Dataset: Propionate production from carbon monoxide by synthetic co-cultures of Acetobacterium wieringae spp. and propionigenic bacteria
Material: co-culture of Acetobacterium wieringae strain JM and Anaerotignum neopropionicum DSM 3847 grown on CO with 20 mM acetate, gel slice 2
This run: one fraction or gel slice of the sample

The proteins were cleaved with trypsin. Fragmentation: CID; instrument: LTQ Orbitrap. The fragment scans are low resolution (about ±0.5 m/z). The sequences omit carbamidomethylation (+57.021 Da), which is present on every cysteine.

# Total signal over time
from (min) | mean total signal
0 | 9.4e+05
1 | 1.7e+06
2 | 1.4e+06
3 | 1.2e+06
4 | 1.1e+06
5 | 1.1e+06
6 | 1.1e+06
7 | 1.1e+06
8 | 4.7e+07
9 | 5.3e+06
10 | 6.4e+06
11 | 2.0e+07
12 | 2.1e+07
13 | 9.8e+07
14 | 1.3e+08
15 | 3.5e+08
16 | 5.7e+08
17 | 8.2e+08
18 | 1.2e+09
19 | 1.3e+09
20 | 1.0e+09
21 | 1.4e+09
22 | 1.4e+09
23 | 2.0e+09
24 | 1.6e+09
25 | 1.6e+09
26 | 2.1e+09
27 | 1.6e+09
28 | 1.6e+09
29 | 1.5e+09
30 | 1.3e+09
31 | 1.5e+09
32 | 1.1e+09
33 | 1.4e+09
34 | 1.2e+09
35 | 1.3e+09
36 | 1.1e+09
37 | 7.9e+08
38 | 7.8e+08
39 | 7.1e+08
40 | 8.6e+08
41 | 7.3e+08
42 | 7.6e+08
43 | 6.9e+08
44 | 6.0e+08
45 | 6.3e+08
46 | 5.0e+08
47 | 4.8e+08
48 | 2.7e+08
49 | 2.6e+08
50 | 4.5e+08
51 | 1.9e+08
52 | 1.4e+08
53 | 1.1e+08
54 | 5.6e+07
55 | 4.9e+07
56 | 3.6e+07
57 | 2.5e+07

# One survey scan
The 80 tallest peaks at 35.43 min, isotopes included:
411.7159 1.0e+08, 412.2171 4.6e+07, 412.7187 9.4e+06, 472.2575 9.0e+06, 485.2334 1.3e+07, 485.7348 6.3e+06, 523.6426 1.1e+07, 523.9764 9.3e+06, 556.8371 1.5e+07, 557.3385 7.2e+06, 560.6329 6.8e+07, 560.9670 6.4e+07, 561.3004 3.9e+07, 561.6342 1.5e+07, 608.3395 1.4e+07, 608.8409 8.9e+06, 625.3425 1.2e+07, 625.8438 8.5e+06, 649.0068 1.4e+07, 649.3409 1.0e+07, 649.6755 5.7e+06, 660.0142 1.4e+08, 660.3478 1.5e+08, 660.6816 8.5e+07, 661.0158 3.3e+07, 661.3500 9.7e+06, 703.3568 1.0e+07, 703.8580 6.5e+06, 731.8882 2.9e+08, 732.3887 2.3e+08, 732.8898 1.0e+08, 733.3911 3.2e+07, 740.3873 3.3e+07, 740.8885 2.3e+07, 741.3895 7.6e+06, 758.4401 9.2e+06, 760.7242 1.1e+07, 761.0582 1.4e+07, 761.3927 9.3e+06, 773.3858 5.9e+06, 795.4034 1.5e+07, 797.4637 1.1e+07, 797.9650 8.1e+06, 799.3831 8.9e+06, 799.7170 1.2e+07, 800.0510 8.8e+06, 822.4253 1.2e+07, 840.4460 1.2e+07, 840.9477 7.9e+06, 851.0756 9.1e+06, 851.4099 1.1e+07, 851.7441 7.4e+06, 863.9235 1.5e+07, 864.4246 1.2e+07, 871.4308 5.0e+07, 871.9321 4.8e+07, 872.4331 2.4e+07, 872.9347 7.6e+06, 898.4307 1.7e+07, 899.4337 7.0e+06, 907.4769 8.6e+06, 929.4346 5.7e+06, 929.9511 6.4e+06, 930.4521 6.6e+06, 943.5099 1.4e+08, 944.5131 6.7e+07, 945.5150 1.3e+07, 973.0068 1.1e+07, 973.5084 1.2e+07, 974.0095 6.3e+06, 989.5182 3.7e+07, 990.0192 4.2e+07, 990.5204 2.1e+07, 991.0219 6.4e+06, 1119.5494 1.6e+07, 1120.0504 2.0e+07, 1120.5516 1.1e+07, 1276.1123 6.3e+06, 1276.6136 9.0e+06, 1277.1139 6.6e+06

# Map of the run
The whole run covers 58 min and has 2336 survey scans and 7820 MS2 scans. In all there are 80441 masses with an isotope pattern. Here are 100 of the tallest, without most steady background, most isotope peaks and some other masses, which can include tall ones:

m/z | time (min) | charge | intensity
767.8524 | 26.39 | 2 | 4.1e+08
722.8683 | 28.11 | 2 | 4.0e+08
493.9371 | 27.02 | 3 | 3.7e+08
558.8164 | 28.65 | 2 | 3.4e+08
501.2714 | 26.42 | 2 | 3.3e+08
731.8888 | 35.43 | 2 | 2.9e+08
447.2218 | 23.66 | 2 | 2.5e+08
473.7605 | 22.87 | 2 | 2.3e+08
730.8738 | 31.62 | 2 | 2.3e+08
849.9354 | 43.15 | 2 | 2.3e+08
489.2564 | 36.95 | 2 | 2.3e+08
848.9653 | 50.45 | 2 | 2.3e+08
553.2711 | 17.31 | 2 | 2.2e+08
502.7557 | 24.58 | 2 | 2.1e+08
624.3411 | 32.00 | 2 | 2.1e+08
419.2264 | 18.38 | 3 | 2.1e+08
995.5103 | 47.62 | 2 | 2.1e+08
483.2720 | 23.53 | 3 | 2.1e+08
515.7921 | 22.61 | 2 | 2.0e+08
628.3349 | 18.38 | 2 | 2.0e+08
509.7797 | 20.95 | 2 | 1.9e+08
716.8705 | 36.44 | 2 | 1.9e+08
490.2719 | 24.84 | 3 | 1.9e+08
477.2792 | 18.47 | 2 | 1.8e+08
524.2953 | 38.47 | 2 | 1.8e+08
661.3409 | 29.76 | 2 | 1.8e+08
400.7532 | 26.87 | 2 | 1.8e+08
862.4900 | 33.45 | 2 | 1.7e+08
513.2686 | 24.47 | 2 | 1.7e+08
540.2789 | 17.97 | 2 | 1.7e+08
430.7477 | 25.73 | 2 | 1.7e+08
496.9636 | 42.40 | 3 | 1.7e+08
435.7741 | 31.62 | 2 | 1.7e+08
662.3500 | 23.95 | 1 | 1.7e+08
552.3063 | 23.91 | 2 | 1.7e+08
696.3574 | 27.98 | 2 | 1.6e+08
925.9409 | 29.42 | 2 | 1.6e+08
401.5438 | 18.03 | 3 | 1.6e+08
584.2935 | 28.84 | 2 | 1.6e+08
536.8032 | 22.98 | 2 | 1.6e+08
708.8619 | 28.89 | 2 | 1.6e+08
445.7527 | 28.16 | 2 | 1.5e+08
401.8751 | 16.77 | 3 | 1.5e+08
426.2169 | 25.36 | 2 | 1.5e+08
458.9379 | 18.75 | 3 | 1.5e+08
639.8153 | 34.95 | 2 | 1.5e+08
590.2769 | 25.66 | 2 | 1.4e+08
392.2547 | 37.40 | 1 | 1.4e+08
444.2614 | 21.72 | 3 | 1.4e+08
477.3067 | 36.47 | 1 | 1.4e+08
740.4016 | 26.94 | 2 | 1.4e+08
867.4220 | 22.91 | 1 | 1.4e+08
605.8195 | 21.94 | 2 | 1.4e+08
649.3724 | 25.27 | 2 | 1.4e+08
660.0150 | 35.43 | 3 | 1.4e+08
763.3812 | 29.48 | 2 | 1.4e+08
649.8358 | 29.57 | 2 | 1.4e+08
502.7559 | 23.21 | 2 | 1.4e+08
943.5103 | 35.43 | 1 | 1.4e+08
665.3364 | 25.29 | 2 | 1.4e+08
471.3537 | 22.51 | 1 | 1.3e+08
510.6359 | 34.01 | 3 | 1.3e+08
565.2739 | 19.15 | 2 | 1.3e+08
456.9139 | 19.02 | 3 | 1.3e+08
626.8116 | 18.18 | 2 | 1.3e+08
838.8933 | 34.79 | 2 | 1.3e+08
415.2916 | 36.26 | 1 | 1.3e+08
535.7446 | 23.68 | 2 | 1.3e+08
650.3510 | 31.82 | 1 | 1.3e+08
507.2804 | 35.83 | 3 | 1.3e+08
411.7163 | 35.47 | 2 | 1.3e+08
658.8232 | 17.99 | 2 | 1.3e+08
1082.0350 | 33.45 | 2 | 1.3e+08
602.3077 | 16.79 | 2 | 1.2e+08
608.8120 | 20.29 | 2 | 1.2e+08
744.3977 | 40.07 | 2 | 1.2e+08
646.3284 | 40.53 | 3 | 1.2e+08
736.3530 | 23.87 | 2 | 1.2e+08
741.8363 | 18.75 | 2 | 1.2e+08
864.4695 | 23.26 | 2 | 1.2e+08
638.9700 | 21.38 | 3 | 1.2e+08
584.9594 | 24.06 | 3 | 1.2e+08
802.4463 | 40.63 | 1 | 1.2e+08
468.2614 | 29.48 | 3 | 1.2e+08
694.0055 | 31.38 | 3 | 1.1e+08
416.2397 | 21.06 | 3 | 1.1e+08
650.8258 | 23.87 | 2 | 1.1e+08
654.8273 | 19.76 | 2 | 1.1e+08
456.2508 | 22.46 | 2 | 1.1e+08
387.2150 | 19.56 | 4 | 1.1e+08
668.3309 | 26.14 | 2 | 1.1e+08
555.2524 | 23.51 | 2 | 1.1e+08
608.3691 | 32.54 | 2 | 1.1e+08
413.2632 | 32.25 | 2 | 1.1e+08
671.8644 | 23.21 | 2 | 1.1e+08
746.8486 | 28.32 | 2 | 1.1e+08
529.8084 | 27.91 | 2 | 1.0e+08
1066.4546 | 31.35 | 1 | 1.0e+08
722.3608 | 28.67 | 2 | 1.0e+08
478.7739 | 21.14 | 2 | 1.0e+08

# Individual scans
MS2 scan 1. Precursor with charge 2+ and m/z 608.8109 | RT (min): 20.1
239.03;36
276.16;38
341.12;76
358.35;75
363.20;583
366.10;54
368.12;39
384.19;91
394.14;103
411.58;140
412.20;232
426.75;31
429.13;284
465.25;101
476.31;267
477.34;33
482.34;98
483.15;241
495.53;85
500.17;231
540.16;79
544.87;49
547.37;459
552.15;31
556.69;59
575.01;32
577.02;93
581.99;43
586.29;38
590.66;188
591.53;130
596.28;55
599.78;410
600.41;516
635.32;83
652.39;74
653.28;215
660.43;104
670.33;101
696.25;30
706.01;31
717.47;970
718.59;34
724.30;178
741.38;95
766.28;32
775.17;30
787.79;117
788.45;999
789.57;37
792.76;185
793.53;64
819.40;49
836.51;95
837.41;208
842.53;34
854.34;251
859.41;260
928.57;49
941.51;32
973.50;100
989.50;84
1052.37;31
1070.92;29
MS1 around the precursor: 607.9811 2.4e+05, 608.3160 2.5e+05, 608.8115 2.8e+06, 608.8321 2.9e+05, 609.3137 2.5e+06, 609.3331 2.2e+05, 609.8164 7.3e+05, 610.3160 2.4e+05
Explained peaks:
y_2	276.16
y_3	363.20
y_4	476.31
y_5	547.37
y_6	660.43
y_7	717.47
y_8	788.45
y_9	859.41
y_10	973.50
y_11 2+	544.87
b_5	429.13
b_6	500.17
b_8	670.33
b_9	741.38
b_10	854.34
b_11	941.51
y_9-NH3	842.53
b_4-NH3	341.12
b_5-NH3	412.20
b_6-NH3	483.15
b_7-NH3	540.16
b_8-H2O	652.39
b_8-NH3	653.28
b_9-NH3	724.30
b_10-H2O	836.51
b_10-NH3	837.41
precursor-H2O 2+	599.78
y_4 iso1	477.34
y_7 iso1	718.59
y_8 iso1	789.57
Putative peptide: AGDNAAGLAISEK (99%)
From: Flagellin (FXB42_08730, A0A5D0WNR5, Acetobacterium wieringae)

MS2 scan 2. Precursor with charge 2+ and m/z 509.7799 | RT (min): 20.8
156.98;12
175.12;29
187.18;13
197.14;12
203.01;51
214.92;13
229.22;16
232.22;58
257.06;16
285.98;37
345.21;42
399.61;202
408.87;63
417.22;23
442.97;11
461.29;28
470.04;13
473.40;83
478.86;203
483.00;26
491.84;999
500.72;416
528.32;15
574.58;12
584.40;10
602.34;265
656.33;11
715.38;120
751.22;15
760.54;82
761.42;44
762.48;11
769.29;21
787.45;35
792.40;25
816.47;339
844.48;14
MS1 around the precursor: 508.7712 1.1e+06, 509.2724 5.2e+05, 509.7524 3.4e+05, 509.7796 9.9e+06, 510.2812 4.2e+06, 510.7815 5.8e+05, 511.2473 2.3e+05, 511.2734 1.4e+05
Explained peaks:
y_2	232.22
y_3	345.21
y_4	473.40
y_5	602.34
y_6	715.38
y_7	816.47
y_7 2+	408.87
b_2	203.01
b_4	417.22
b_7	787.45
b_8	844.48
y_7-H2O 2+	399.61
b_5-H2O	528.32
b_6-H2O	656.33
b_7-H2O	769.29
precursor-H2O 2+	500.72
Putative peptide: TTTIEQLGR (99%)
From: Chaperonin GroEL (groL, A0A1F2PEH1, Acetobacterium wieringae)

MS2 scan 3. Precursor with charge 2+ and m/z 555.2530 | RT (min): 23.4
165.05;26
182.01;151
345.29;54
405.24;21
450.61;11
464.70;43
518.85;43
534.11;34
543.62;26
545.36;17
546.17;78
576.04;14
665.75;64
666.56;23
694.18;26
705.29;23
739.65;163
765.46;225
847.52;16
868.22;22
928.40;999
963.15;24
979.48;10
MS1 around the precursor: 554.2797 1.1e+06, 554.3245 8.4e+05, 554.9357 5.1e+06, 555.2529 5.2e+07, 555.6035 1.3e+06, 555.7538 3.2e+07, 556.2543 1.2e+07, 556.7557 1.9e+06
Explained peaks:
y_1	182.01
y_2	345.29
y_5	705.29
y_6	868.22
b_3	405.24
b_4	534.11
b_5	694.18
b_6	765.46
b_7	928.40
b_7 2+	464.70
y_1-NH3	165.05
precursor-H2O 2+	546.17
Putative peptide: KIYECAYY (99%)
From: Iron-containing alcohol dehydrogenase (FXB42_01820, A0A5D0WWM4, Acetobacterium wieringae)

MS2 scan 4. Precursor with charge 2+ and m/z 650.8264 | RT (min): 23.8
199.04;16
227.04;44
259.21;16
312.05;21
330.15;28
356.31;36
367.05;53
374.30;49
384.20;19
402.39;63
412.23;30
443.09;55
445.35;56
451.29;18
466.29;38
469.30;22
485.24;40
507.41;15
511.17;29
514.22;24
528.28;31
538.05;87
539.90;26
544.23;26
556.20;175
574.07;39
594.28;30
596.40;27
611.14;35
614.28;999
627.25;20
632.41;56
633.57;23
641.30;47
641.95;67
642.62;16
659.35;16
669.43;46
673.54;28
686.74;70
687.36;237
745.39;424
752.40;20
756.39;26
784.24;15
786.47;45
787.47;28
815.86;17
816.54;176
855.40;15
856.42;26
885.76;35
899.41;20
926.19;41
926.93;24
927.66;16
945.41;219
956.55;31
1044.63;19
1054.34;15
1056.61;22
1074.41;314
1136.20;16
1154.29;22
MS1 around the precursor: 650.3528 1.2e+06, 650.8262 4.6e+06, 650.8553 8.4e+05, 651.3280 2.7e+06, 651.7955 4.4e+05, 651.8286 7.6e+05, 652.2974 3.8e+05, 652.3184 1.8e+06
Explained peaks:
y_4	402.39
y_6	614.28
y_7	745.39
y_8	816.54
y_9	945.41
y_10	1074.41
y_11 2+	594.28
b_2	227.04
b_3	356.31
b_4	485.24
b_5	556.20
b_6	687.36
b_8	899.41
b_9	956.55
y_6-H2O	596.40
b_6-H2O	669.43
a_5	528.28
a_7	756.39
y_10 2+ or b_5-H2O	538.05
precursor-H2O 2+	641.95
Putative peptide: LLEEAMPDGPTK (99%)
From: Aldehyde ferredoxin oxidoreductase family protein (FXB42_01365, A0A5D0WVH4, Acetobacterium wieringae)

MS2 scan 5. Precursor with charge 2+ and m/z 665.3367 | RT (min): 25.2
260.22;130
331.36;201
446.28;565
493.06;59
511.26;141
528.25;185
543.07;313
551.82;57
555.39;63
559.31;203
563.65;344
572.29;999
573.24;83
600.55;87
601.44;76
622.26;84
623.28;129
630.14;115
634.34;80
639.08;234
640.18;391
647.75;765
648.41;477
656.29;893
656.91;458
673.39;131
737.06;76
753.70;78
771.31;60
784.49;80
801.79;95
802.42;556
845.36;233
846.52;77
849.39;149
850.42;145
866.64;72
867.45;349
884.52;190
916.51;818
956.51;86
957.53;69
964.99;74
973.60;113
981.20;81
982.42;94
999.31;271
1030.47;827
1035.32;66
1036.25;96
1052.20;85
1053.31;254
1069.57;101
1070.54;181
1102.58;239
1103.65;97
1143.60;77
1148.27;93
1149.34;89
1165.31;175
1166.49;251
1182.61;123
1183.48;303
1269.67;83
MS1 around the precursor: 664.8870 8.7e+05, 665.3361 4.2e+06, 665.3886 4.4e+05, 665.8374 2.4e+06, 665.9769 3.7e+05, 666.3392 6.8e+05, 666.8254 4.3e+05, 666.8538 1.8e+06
Explained peaks:
y_2	260.22
y_3	331.36
y_4	446.28
y_5	559.31
y_6	673.39
y_7	802.42
y_8	916.51
y_9	1030.47
y_10	1143.60
y_10 2+	572.29
y_11 2+	630.14
b_5	528.25
b_7	771.31
b_8	884.52
b_9	999.31
b_10	1070.54
b_11	1183.48
y_7-H2O	784.49
b_5-NH3	511.26
b_8-H2O	866.64
b_9-NH3	982.42
b_10-NH3	1053.31
b_11-NH3	1166.49
precursor-H2O 2+	656.29
Putative peptide: ADLNNENLDALK (99%)
From: a variant or close relative of Formate--tetrahydrofolate ligase (fhs, A0ABY6HCB1, Acetobacterium wieringae)

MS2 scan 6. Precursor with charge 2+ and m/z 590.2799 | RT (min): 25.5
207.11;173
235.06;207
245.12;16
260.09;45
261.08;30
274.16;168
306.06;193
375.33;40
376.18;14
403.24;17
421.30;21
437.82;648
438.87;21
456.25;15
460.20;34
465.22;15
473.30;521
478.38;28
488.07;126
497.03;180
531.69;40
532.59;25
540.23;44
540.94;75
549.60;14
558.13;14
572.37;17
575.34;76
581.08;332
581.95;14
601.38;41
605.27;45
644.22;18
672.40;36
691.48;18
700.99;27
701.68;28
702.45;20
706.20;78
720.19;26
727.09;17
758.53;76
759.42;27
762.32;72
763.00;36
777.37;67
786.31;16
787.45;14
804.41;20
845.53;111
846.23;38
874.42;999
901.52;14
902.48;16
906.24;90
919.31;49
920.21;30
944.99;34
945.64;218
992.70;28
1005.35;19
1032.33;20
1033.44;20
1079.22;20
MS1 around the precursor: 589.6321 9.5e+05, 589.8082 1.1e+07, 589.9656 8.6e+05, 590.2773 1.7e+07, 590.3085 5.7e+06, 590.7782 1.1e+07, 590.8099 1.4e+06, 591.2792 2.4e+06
Explained peaks:
y_2	274.16
y_4	460.20
y_5	575.34
y_6	706.20
y_7	777.37
y_8	874.42
y_8 2+	437.82
y_9	945.64
y_9 2+	473.30
b_2	235.06
b_3	306.06
b_6	605.27
b_7	720.19
b_9	906.24
a_2	207.11
a_4	375.33
precursor-H2O 2+	581.08
Putative peptide: SFAPAMDADVR (99%)
From: Glycerol kinase (glpK, A0A5D0WH57, Acetobacterium wieringae)

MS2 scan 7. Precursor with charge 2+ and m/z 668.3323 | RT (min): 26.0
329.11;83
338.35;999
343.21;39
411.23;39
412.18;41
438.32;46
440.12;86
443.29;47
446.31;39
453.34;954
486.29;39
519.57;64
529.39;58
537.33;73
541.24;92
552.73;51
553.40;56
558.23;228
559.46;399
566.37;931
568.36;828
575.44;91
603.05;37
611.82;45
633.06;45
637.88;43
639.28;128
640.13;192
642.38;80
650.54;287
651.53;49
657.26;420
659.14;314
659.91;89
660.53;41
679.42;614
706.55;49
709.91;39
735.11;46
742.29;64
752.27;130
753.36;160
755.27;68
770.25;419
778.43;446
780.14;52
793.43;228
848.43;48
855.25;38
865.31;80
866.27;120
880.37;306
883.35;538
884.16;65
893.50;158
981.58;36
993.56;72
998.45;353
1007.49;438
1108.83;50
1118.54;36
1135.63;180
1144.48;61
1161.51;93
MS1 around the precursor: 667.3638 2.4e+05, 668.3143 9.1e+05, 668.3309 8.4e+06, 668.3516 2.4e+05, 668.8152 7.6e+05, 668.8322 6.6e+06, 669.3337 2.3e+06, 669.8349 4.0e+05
Explained peaks:
y_2	338.35
y_3	453.34
y_4	566.37
y_5	679.42
y_6	778.43
y_7	893.50
y_8	1007.49
y_9	1135.63
y_9 2+	568.36
b_3	329.11
b_4	443.29
b_5	558.23
b_6	657.26
b_7	770.25
b_8	883.35
b_9	998.45
b_10	1161.51
y_9-NH3	1118.54
b_5-NH3	541.24
b_6-H2O	639.28
b_7-H2O	752.27
b_7-NH3	753.36
b_10-NH3	1144.48
precursor-H2O 2+	659.14
b_8 iso1	884.16
Putative peptide: AEQNDVIIDYR (99%)
From: Copper amine oxidase-like N-terminal domain-containing protein (CLNEO_01590, A0A136WHZ4, Anaerotignum neopropionicum)

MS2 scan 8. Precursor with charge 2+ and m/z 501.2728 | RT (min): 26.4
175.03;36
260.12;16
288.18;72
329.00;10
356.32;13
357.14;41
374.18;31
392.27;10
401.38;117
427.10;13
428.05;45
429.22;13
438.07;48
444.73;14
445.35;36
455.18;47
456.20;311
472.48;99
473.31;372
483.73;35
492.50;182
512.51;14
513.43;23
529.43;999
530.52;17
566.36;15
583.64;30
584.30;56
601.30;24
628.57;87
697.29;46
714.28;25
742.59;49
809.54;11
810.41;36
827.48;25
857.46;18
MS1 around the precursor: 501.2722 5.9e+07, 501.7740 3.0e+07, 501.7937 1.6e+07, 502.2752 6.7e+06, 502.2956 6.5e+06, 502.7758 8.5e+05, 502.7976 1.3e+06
Explained peaks:
y_1	175.03
y_2	288.18
y_3	401.38
y_4	472.48
y_5	529.43
y_6	628.57
y_7	742.59
b_4	374.18
b_5	473.31
b_7	601.30
b_8	714.28
b_9	827.48
b_4-NH3	357.14
b_5-H2O	455.18
b_5-NH3	456.20
b_6-NH3	513.43
b_7-NH3	584.30
b_8-NH3	697.29
b_9-NH3	810.41
a_5	445.35
precursor-H2O 2+	492.50
y_5 iso1	530.52
Putative peptide: SGDNVGALLR (99%)
From: Elongation factor Tu (tufA_2, A0A1F2PCN9, Acetobacterium wieringae)

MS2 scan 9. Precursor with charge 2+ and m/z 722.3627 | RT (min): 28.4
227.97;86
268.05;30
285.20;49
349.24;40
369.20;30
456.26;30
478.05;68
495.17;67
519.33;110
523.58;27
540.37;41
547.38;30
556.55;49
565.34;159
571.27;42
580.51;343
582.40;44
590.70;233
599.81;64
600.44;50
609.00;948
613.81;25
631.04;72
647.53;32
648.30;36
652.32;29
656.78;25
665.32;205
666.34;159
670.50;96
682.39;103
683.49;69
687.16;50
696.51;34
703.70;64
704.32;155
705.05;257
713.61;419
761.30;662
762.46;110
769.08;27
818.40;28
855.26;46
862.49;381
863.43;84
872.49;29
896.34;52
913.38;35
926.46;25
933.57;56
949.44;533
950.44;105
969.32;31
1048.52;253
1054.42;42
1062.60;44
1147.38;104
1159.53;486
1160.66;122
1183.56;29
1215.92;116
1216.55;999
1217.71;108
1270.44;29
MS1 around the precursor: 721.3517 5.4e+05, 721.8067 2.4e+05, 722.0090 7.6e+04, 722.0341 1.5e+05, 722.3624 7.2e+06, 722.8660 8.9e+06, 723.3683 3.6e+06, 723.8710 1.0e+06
Explained peaks:
y_3	349.24
y_7	761.30
y_8	862.49
y_9	949.44
y_10	1062.60
y_11	1159.53
y_11 2+	580.51
y_12	1216.55
y_12 2+	609.00
b_2	227.97
b_3	285.20
b_5	495.17
b_6	582.40
b_3-NH3	268.05
b_6-NH3	565.34
b_7-H2O or y_13 2+	665.32
precursor-H2O 2+	713.61
y_7 iso1	762.46
y_8 iso1	863.43
y_9 iso1	950.44
y_11 iso1	1160.66
y_12 iso1	1217.71
Putative peptide: NIGPISTPEADMAK (99%)
From: Hydroxylamine reductase (hcp, A0A5D0WW18, Acetobacterium wieringae)

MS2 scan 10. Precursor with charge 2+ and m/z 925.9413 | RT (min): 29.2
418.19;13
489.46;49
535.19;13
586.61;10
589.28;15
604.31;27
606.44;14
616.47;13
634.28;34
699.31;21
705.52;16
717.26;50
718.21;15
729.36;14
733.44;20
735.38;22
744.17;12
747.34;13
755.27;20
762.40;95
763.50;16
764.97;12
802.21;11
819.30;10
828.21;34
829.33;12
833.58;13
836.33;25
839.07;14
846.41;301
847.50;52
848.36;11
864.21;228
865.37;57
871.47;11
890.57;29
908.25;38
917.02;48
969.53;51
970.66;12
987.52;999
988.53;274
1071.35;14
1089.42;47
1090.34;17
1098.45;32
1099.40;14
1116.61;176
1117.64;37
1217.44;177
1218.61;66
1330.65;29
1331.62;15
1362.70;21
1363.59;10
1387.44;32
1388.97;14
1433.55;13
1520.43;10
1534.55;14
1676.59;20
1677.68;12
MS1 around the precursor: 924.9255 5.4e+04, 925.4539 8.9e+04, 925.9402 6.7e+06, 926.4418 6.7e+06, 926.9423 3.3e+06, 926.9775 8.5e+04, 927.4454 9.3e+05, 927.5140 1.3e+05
Explained peaks:
y_5	489.46
y_6	604.31
y_8	762.40
y_10	890.57
y_11	987.52
y_12	1116.61
y_13	1217.44
y_14	1330.65
b_6	634.28
b_7	735.38
b_8	864.21
b_11	1089.42
b_14	1362.70
y_11-H2O	969.53
y_12-H2O	1098.45
b_7-H2O	717.26
b_8-H2O	846.41
a_8	836.33
precursor-H2O 2+	917.02
b_7-H2O iso1	718.21
y_8 iso1	763.50
b_8-H2O iso1	847.50
b_8 iso1	865.37
y_11-H2O iso1	970.66
y_11 iso1	988.53
b_11 iso1	1090.34
y_12-H2O iso1	1099.40
y_12 iso1	1117.64
y_13 iso1	1218.61
y_14 iso1	1331.62
b_14 iso1	1363.59
Putative peptide: VGCFGLTEPGAGTDASGVR (99%)
From: Acyl-CoA dehydrogenase (acdA_1, A0A136WBL6, Anaerotignum neopropionicum)

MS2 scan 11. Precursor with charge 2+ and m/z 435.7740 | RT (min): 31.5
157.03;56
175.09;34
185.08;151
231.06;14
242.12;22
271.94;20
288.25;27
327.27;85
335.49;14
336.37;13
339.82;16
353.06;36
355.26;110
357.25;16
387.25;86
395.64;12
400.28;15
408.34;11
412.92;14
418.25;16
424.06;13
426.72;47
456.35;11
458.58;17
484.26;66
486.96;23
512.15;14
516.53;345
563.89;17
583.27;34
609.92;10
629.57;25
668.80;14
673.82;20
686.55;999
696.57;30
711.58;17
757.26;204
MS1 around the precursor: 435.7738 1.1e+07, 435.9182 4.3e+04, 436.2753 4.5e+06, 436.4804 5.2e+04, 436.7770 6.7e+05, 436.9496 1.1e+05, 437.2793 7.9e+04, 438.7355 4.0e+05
Explained peaks:
y_1	175.09
y_2	288.25
y_3	387.25
y_4	516.53
y_5	629.57
y_6	686.55
y_7	757.26
b_2	185.08
b_3	242.12
b_4	355.26
b_5	484.26
b_6	583.27
b_7	696.57
a_4	327.27
precursor-H2O 2+	426.72
Putative peptide: IAGLEVLR (99%)
From: Chaperone protein DnaK (dnaK, A0A5D0WN69, Acetobacterium wieringae)

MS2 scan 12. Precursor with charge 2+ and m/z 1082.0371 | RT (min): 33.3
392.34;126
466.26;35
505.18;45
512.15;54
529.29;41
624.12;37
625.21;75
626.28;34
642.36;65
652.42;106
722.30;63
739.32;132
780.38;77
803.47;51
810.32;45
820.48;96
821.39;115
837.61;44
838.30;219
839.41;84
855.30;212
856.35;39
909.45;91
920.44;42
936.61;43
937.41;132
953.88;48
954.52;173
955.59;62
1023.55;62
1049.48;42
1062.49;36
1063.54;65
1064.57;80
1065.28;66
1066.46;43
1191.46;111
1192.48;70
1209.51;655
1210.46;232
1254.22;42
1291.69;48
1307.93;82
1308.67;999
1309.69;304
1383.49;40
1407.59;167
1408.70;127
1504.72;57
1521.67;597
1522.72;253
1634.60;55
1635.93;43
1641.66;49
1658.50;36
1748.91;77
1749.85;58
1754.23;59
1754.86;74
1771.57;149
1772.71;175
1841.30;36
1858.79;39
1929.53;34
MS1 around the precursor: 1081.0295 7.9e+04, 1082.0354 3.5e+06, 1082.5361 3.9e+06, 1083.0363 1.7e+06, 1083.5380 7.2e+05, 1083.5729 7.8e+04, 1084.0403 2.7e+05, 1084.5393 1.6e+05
Explained peaks:
y_4	392.34
y_5	505.18
y_6	652.42
y_7	780.38
y_8	909.45
y_9	1023.55
y_11	1209.51
y_12	1308.67
y_13	1407.59
y_14	1521.67
y_16	1748.91
b_5	529.29
b_6	642.36
b_8	855.30
b_9	954.52
b_13	1383.49
b_16	1771.57
b_17	1858.79
y_10-H2O	1062.49
y_10-NH3	1063.54
y_11-H2O	1191.46
y_12-NH3	1291.69
y_14-NH3	1504.72
b_5-NH3	512.15
b_6-H2O	624.12
b_6-NH3	625.21
b_7-NH3	739.32
b_8-NH3	838.30
b_9-H2O	936.61
b_9-NH3	937.41
b_15-NH3	1641.66
b_16-NH3	1754.86
b_6-NH3 iso1	626.28
b_8-NH3 iso1	839.41
b_8 iso1	856.35
b_9 iso1	955.59
y_11 iso1	1210.46
y_12 iso1	1309.69
y_13 iso1	1408.70
y_14 iso1	1522.72
y_16 iso1	1749.85
b_16 iso1	1772.71
Putative peptide: LGEDNINVVEGNEQFISASK (99%)
From: Serine protease 1 (PRSS1, P00760, Bos taurus), a common contaminant

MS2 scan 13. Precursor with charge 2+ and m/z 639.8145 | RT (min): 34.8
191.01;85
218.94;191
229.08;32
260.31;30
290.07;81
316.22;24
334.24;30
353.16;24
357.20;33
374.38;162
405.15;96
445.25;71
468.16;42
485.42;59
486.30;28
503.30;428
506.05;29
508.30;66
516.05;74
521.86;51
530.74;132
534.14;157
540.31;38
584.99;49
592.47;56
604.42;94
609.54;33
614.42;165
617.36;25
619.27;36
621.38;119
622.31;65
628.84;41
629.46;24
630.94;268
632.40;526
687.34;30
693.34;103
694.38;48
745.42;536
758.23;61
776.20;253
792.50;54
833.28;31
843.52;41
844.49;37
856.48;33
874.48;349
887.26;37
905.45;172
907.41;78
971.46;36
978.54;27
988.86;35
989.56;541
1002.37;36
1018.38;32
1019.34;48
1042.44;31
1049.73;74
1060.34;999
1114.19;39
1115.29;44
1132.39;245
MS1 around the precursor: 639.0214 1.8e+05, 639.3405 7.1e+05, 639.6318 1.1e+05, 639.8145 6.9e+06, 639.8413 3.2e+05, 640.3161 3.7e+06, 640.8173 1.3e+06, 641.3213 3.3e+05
Explained peaks:
y_2	260.31
y_3	374.38
y_4	503.30
y_5	632.40
y_6	745.42
y_7	874.48
y_8	989.56
y_9	1060.34
y_9 2+	530.74
y_10 2+	604.42
b_2	218.94
b_3	290.07
b_4	405.15
b_5	534.14
b_7	776.20
b_8	905.45
b_9	1019.34
b_10	1132.39
y_3-NH3	357.20
y_5-H2O	614.42
y_7-H2O	856.48
y_8-H2O	971.46
y_9-H2O	1042.44
b_7-H2O	758.23
b_8-H2O	887.26
b_9-NH3	1002.37
a_2	191.01
a_6	619.27
precursor-H2O 2+	630.94
Putative peptide: AFADELEENLK (99%)
From: R-phenyllactate dehydratase subunit alpha (fldB, A0A136WE19, Anaerotignum neopropionicum)

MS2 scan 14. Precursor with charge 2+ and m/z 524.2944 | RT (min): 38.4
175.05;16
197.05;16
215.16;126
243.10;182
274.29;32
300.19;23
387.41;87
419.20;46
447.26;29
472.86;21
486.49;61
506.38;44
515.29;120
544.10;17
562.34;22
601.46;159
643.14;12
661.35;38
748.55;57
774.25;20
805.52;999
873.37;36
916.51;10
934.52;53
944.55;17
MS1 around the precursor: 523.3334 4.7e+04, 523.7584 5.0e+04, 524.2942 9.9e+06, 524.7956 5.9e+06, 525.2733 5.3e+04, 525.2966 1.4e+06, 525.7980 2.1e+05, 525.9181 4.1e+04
Explained peaks:
y_2	274.29
y_3	387.41
y_4	486.49
y_5	601.46
y_6	748.55
y_7	805.52
y_8	934.52
b_2	243.10
b_3	300.19
b_4	447.26
b_5	562.34
b_6	661.35
b_8	873.37
y_8-H2O	916.51
a_2	215.16
a_4	419.20
precursor-H2O 2+	515.29
Putative peptide: LEGFDVLVR (99%)
From: phosphoenolpyruvate--glycerone phosphotransferase (dhaK_1, A0A1F2PKU9, Acetobacterium wieringae)

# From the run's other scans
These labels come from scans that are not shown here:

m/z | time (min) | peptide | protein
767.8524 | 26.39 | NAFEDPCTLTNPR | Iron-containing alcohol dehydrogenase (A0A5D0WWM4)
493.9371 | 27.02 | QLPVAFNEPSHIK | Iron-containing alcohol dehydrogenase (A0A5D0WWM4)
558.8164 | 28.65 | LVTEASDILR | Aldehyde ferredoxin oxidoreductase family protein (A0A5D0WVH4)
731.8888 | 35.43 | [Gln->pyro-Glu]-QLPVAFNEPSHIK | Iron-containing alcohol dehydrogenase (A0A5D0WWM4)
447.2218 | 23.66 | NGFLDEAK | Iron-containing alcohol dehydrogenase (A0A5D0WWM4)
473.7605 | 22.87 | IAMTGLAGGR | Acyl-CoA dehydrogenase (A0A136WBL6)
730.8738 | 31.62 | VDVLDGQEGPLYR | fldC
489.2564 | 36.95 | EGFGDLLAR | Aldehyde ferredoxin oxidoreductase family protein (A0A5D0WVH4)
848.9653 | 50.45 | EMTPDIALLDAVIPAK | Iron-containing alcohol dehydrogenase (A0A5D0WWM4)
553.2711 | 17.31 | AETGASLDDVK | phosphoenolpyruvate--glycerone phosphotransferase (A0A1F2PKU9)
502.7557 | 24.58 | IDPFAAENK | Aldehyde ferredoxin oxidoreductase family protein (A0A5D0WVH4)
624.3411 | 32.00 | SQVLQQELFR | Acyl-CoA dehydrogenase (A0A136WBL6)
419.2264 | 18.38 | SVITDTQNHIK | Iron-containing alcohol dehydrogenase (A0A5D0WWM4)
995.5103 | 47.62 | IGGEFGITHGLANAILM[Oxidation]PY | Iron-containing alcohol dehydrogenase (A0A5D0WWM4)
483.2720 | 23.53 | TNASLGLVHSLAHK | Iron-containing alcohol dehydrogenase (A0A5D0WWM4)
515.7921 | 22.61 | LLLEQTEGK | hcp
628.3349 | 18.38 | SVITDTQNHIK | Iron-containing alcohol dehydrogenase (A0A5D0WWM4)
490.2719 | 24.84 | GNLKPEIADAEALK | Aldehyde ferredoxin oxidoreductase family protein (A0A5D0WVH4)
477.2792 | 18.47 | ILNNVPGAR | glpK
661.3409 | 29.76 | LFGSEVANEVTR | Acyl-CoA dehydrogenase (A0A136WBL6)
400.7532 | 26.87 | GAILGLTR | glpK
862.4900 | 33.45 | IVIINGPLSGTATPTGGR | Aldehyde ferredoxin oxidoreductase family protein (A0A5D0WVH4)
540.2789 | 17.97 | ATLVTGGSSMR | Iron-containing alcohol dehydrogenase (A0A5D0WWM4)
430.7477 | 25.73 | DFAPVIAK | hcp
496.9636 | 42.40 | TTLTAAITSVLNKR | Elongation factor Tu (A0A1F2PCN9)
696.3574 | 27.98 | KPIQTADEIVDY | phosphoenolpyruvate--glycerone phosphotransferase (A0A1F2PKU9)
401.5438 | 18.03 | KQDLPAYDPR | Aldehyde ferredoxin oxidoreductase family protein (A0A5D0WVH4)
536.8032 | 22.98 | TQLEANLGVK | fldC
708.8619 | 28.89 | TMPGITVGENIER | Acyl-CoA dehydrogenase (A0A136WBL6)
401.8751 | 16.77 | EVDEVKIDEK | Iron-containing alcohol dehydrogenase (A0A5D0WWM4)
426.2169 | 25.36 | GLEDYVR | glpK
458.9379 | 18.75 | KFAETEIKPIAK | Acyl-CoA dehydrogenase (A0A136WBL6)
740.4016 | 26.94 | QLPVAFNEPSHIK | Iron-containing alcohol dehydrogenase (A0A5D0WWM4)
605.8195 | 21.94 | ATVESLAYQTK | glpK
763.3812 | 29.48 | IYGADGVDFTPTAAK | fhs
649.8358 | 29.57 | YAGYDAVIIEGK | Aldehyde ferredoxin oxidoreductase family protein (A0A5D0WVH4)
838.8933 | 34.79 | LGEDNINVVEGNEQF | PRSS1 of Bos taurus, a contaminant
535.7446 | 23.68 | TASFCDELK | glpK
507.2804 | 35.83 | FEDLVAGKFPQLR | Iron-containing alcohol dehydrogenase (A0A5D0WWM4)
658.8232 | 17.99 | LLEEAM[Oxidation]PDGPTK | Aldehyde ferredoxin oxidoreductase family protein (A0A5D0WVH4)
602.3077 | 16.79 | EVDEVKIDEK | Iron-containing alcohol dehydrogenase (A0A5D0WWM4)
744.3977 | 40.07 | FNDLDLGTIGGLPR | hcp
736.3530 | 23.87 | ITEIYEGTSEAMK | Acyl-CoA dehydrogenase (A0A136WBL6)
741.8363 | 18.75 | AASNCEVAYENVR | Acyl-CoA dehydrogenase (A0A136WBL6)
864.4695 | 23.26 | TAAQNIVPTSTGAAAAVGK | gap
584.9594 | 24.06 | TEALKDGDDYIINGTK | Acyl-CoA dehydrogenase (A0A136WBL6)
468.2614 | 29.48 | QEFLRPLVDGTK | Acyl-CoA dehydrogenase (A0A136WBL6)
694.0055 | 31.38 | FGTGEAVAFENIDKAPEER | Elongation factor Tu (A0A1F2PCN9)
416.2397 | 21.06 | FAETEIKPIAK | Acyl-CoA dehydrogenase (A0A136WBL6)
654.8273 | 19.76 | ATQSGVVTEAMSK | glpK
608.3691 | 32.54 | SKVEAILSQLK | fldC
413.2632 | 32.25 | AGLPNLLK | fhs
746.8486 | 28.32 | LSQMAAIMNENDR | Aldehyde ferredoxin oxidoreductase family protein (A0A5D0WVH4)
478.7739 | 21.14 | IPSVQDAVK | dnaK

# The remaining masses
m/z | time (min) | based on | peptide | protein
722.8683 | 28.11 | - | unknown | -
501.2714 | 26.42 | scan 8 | SGDNVGALLR | Elongation factor Tu (A0A1F2PCN9)
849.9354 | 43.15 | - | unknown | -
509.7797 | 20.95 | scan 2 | TTTIEQLGR | groL
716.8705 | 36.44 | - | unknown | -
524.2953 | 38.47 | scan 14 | LEGFDVLVR | phosphoenolpyruvate--glycerone phosphotransferase (A0A1F2PKU9)
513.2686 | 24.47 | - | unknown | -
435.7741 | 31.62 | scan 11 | IAGLEVLR | dnaK
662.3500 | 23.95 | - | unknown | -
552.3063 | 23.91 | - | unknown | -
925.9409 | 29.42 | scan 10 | VGCFGLTEPGAGTDASGVR | Acyl-CoA dehydrogenase (A0A136WBL6)
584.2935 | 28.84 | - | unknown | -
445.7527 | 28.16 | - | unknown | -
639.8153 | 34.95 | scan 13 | AFADELEENLK | fldB
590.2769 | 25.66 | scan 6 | SFAPAMDADVR | glpK
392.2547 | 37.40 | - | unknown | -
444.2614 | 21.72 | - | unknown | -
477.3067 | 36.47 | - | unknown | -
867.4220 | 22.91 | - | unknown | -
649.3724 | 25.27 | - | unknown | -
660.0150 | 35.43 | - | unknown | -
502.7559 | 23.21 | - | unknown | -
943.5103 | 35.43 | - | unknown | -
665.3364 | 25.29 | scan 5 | ADLNNENLDALK | a variant or close relative of fhs
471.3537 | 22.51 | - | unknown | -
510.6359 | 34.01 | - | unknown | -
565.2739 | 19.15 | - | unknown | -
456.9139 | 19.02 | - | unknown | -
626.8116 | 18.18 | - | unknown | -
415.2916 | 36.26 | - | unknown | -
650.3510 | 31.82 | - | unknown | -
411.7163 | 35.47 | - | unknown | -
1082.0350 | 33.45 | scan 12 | LGEDNINVVEGNEQFISASK | PRSS1 of Bos taurus, a contaminant
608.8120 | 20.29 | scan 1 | AGDNAAGLAISEK | Flagellin (A0A5D0WNR5)
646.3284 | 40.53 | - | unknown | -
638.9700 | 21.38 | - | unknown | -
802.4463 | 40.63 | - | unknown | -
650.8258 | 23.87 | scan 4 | LLEEAMPDGPTK | Aldehyde ferredoxin oxidoreductase family protein (A0A5D0WVH4)
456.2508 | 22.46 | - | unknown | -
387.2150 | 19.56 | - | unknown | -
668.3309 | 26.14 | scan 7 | AEQNDVIIDYR | Copper amine oxidase-like N-terminal domain-containing protein (A0A136WHZ4)
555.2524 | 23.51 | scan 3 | KIYECAYY | Iron-containing alcohol dehydrogenase (A0A5D0WWM4)
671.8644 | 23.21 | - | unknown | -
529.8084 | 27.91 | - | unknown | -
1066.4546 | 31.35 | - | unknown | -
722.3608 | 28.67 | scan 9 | NIGPISTPEADMAK | hcp

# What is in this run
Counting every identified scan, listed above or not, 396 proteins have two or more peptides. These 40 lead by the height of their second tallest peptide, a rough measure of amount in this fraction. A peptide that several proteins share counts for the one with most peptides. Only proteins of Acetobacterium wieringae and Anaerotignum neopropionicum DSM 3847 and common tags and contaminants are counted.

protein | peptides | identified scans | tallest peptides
Iron-containing alcohol dehydrogenase (FXB42_01820, A0A5D0WWM4, Acetobacterium wieringae) | 58 | 100 | 4.1e+08 3.7e+08 2.5e+08
Aldehyde ferredoxin oxidoreductase family protein (FXB42_01365, A0A5D0WVH4, Acetobacterium wieringae) | 39 | 72 | 3.4e+08 2.3e+08 2.1e+08
Acyl-CoA dehydrogenase (acdA_1, A0A136WBL6, Anaerotignum neopropionicum) | 30 | 55 | 2.3e+08 2.1e+08 1.8e+08
Glycerol kinase (glpK, A0A5D0WH57, Acetobacterium wieringae) | 24 | 36 | 1.8e+08 1.8e+08 1.5e+08
phosphoenolpyruvate--glycerone phosphotransferase (dhaK_1, A0A1F2PKU9, Acetobacterium wieringae) | 22 | 35 | 2.2e+08 1.8e+08 1.6e+08
Hydroxylamine reductase (hcp, A0A5D0WW18, Acetobacterium wieringae) | 41 | 63 | 2.0e+08 1.7e+08 1.2e+08
Elongation factor Tu (tufA_2, A0A1F2PCN9, Acetobacterium wieringae) | 28 | 47 | 3.3e+08 1.7e+08 1.1e+08
R-phenyllactate dehydratase beta subunit (fldC, A0A136WEH2, Anaerotignum neopropionicum) | 28 | 53 | 2.3e+08 1.6e+08 1.1e+08
Formate--tetrahydrofolate ligase (fhs, A0ABY6HCB1, Acetobacterium wieringae) | 32 | 37 | 1.4e+08 1.4e+08 1.1e+08
Serine protease 1 (PRSS1, P00760, Bos taurus), a common contaminant | 11 | 19 | 1.9e+08 1.3e+08 1.3e+08
Chaperonin GroEL (groL, A0A1F2PEH1, Acetobacterium wieringae) | 30 | 47 | 1.9e+08 1.1e+08 9.7e+07
Glyceraldehyde-3-phosphate dehydrogenase (gap, A0A5D0WNV3, Acetobacterium wieringae) | 22 | 30 | 1.2e+08 1.1e+08 7.1e+07
Chaperone protein DnaK (dnaK, A0A5D0WN69, Acetobacterium wieringae) | 30 | 48 | 1.7e+08 1.0e+08 8.1e+07
Copper amine oxidase-like N-terminal domain-containing protein (CLNEO_01590, A0A136WHZ4, Anaerotignum neopropionicum) | 35 | 47 | 1.1e+08 9.8e+07 5.8e+07
3-deoxy-7-phosphoheptulonate synthase (aroF, A0A1F2PIE3, Acetobacterium wieringae) | 15 | 23 | 1.0e+08 9.5e+07 8.7e+07
R-phenyllactate dehydratase subunit alpha (fldB, A0A136WE19, Anaerotignum neopropionicum) | 31 | 50 | 1.5e+08 9.4e+07 8.1e+07
Acetate CoA-transferase YdiF (ydiF, A0A136WE04, Anaerotignum neopropionicum) | 23 | 32 | 1.0e+08 9.1e+07 5.8e+07
Trifunctional nucleotide phosphoesterase protein YfkN (yfkN, A0A136WB94, Anaerotignum neopropionicum) | 16 | 25 | 8.2e+07 7.9e+07 7.3e+07
Cell division protein FtsZ (ftsZ, A0A1F2PHG6, Acetobacterium wieringae) | 14 | 16 | 8.1e+07 7.6e+07 6.9e+07
Flagellin (FXB42_08730, A0A5D0WNR5, Acetobacterium wieringae) | 13 | 17 | 1.2e+08 6.9e+07 6.4e+07
Acetyl-CoA decarbonylase/synthase complex subunit gamma (FXB42_03305, A0A5D0WUF0, Acetobacterium wieringae) | 19 | 28 | 7.7e+07 6.5e+07 3.2e+07
2,3-diketo-L-gulonate-binding periplasmic protein YiaO (yiaO_1, A0A136WHI4, Anaerotignum neopropionicum) | 17 | 22 | 1.0e+08 6.4e+07 5.7e+07
Propanediol utilization microcompartment protein PduB (pduB, A0A1F2PF52, Acetobacterium wieringae) | 10 | 11 | 7.2e+07 6.3e+07 5.2e+07
Flavodoxin (FXB42_15420, A0A5D0WIV0, Acetobacterium wieringae) | 6 | 8 | 9.3e+07 6.3e+07 1.4e+07
Propanediol dehydratase large subunit (pduC, A0A1F2PG46, Acetobacterium wieringae) | 15 | 38 | 6.2e+07 6.2e+07 5.7e+07
ATP synthase subunit alpha (atpA_2, A0A1F2PFK5, Acetobacterium wieringae) | 14 | 18 | 6.9e+07 5.5e+07 3.8e+07
D-lactate dehydrogenase (ldhA, A0A136WBX3, Anaerotignum neopropionicum) | 22 | 26 | 9.4e+07 5.3e+07 4.8e+07
Electron transfer flavoprotein small subunit (acrB_2, A0A136WBL4, Anaerotignum neopropionicum) | 18 | 32 | 6.0e+07 4.9e+07 4.8e+07
Flagellar hook-associated protein 2 (FXB42_08965, A0A5D0WPJ0, Acetobacterium wieringae) | 21 | 30 | 7.1e+07 4.6e+07 3.0e+07
ABC transporter substrate-binding protein (FXB42_03250, A0A5D0WUP1, Acetobacterium wieringae) | 17 | 35 | 8.9e+07 4.5e+07 3.7e+07
V-type ATP synthase alpha chain (ntpA, A0A136WD36, Anaerotignum neopropionicum) | 21 | 25 | 5.3e+07 4.5e+07 4.1e+07
Peptidoglycan DD-metalloendopeptidase family protein (FXB42_08500, A0A5D0WQ24, Acetobacterium wieringae) | 13 | 16 | 6.2e+07 4.5e+07 3.8e+07
4-hydroxy-3-methylbut-2-enyl diphosphate reductase (ispH, A0A1F2PHE8, Acetobacterium wieringae) | 10 | 12 | 7.2e+07 4.3e+07 3.7e+07
AAA family ATPase (FXB42_03280, A0A5D0WUD9, Acetobacterium wieringae) | 15 | 20 | 8.4e+07 4.1e+07 2.9e+07
S-adenosylmethionine synthase (metK, A0A136WBY3, Anaerotignum neopropionicum) | 21 | 26 | 4.3e+07 3.9e+07 3.7e+07
Elongation factor Tu (tuf, A0A136WDQ3, Anaerotignum neopropionicum) | 18 | 32 | 4.7e+07 3.8e+07 3.8e+07
Chaperonin GroEL (groL, A0A136WF42, Anaerotignum neopropionicum) | 25 | 37 | 5.2e+07 3.6e+07 3.4e+07
ATP synthase subunit beta (atpD_2, A0A1F2PFQ4, Acetobacterium wieringae) | 17 | 23 | 5.1e+07 3.6e+07 3.3e+07
V-type ATP synthase beta chain (ntpB, A0A136WD19, Anaerotignum neopropionicum) | 16 | 22 | 7.2e+07 3.6e+07 2.2e+07
Phosphoserine aminotransferase (serC, A0A136WHW9, Anaerotignum neopropionicum) | 12 | 25 | 4.6e+07 3.5e+07 1.5e+07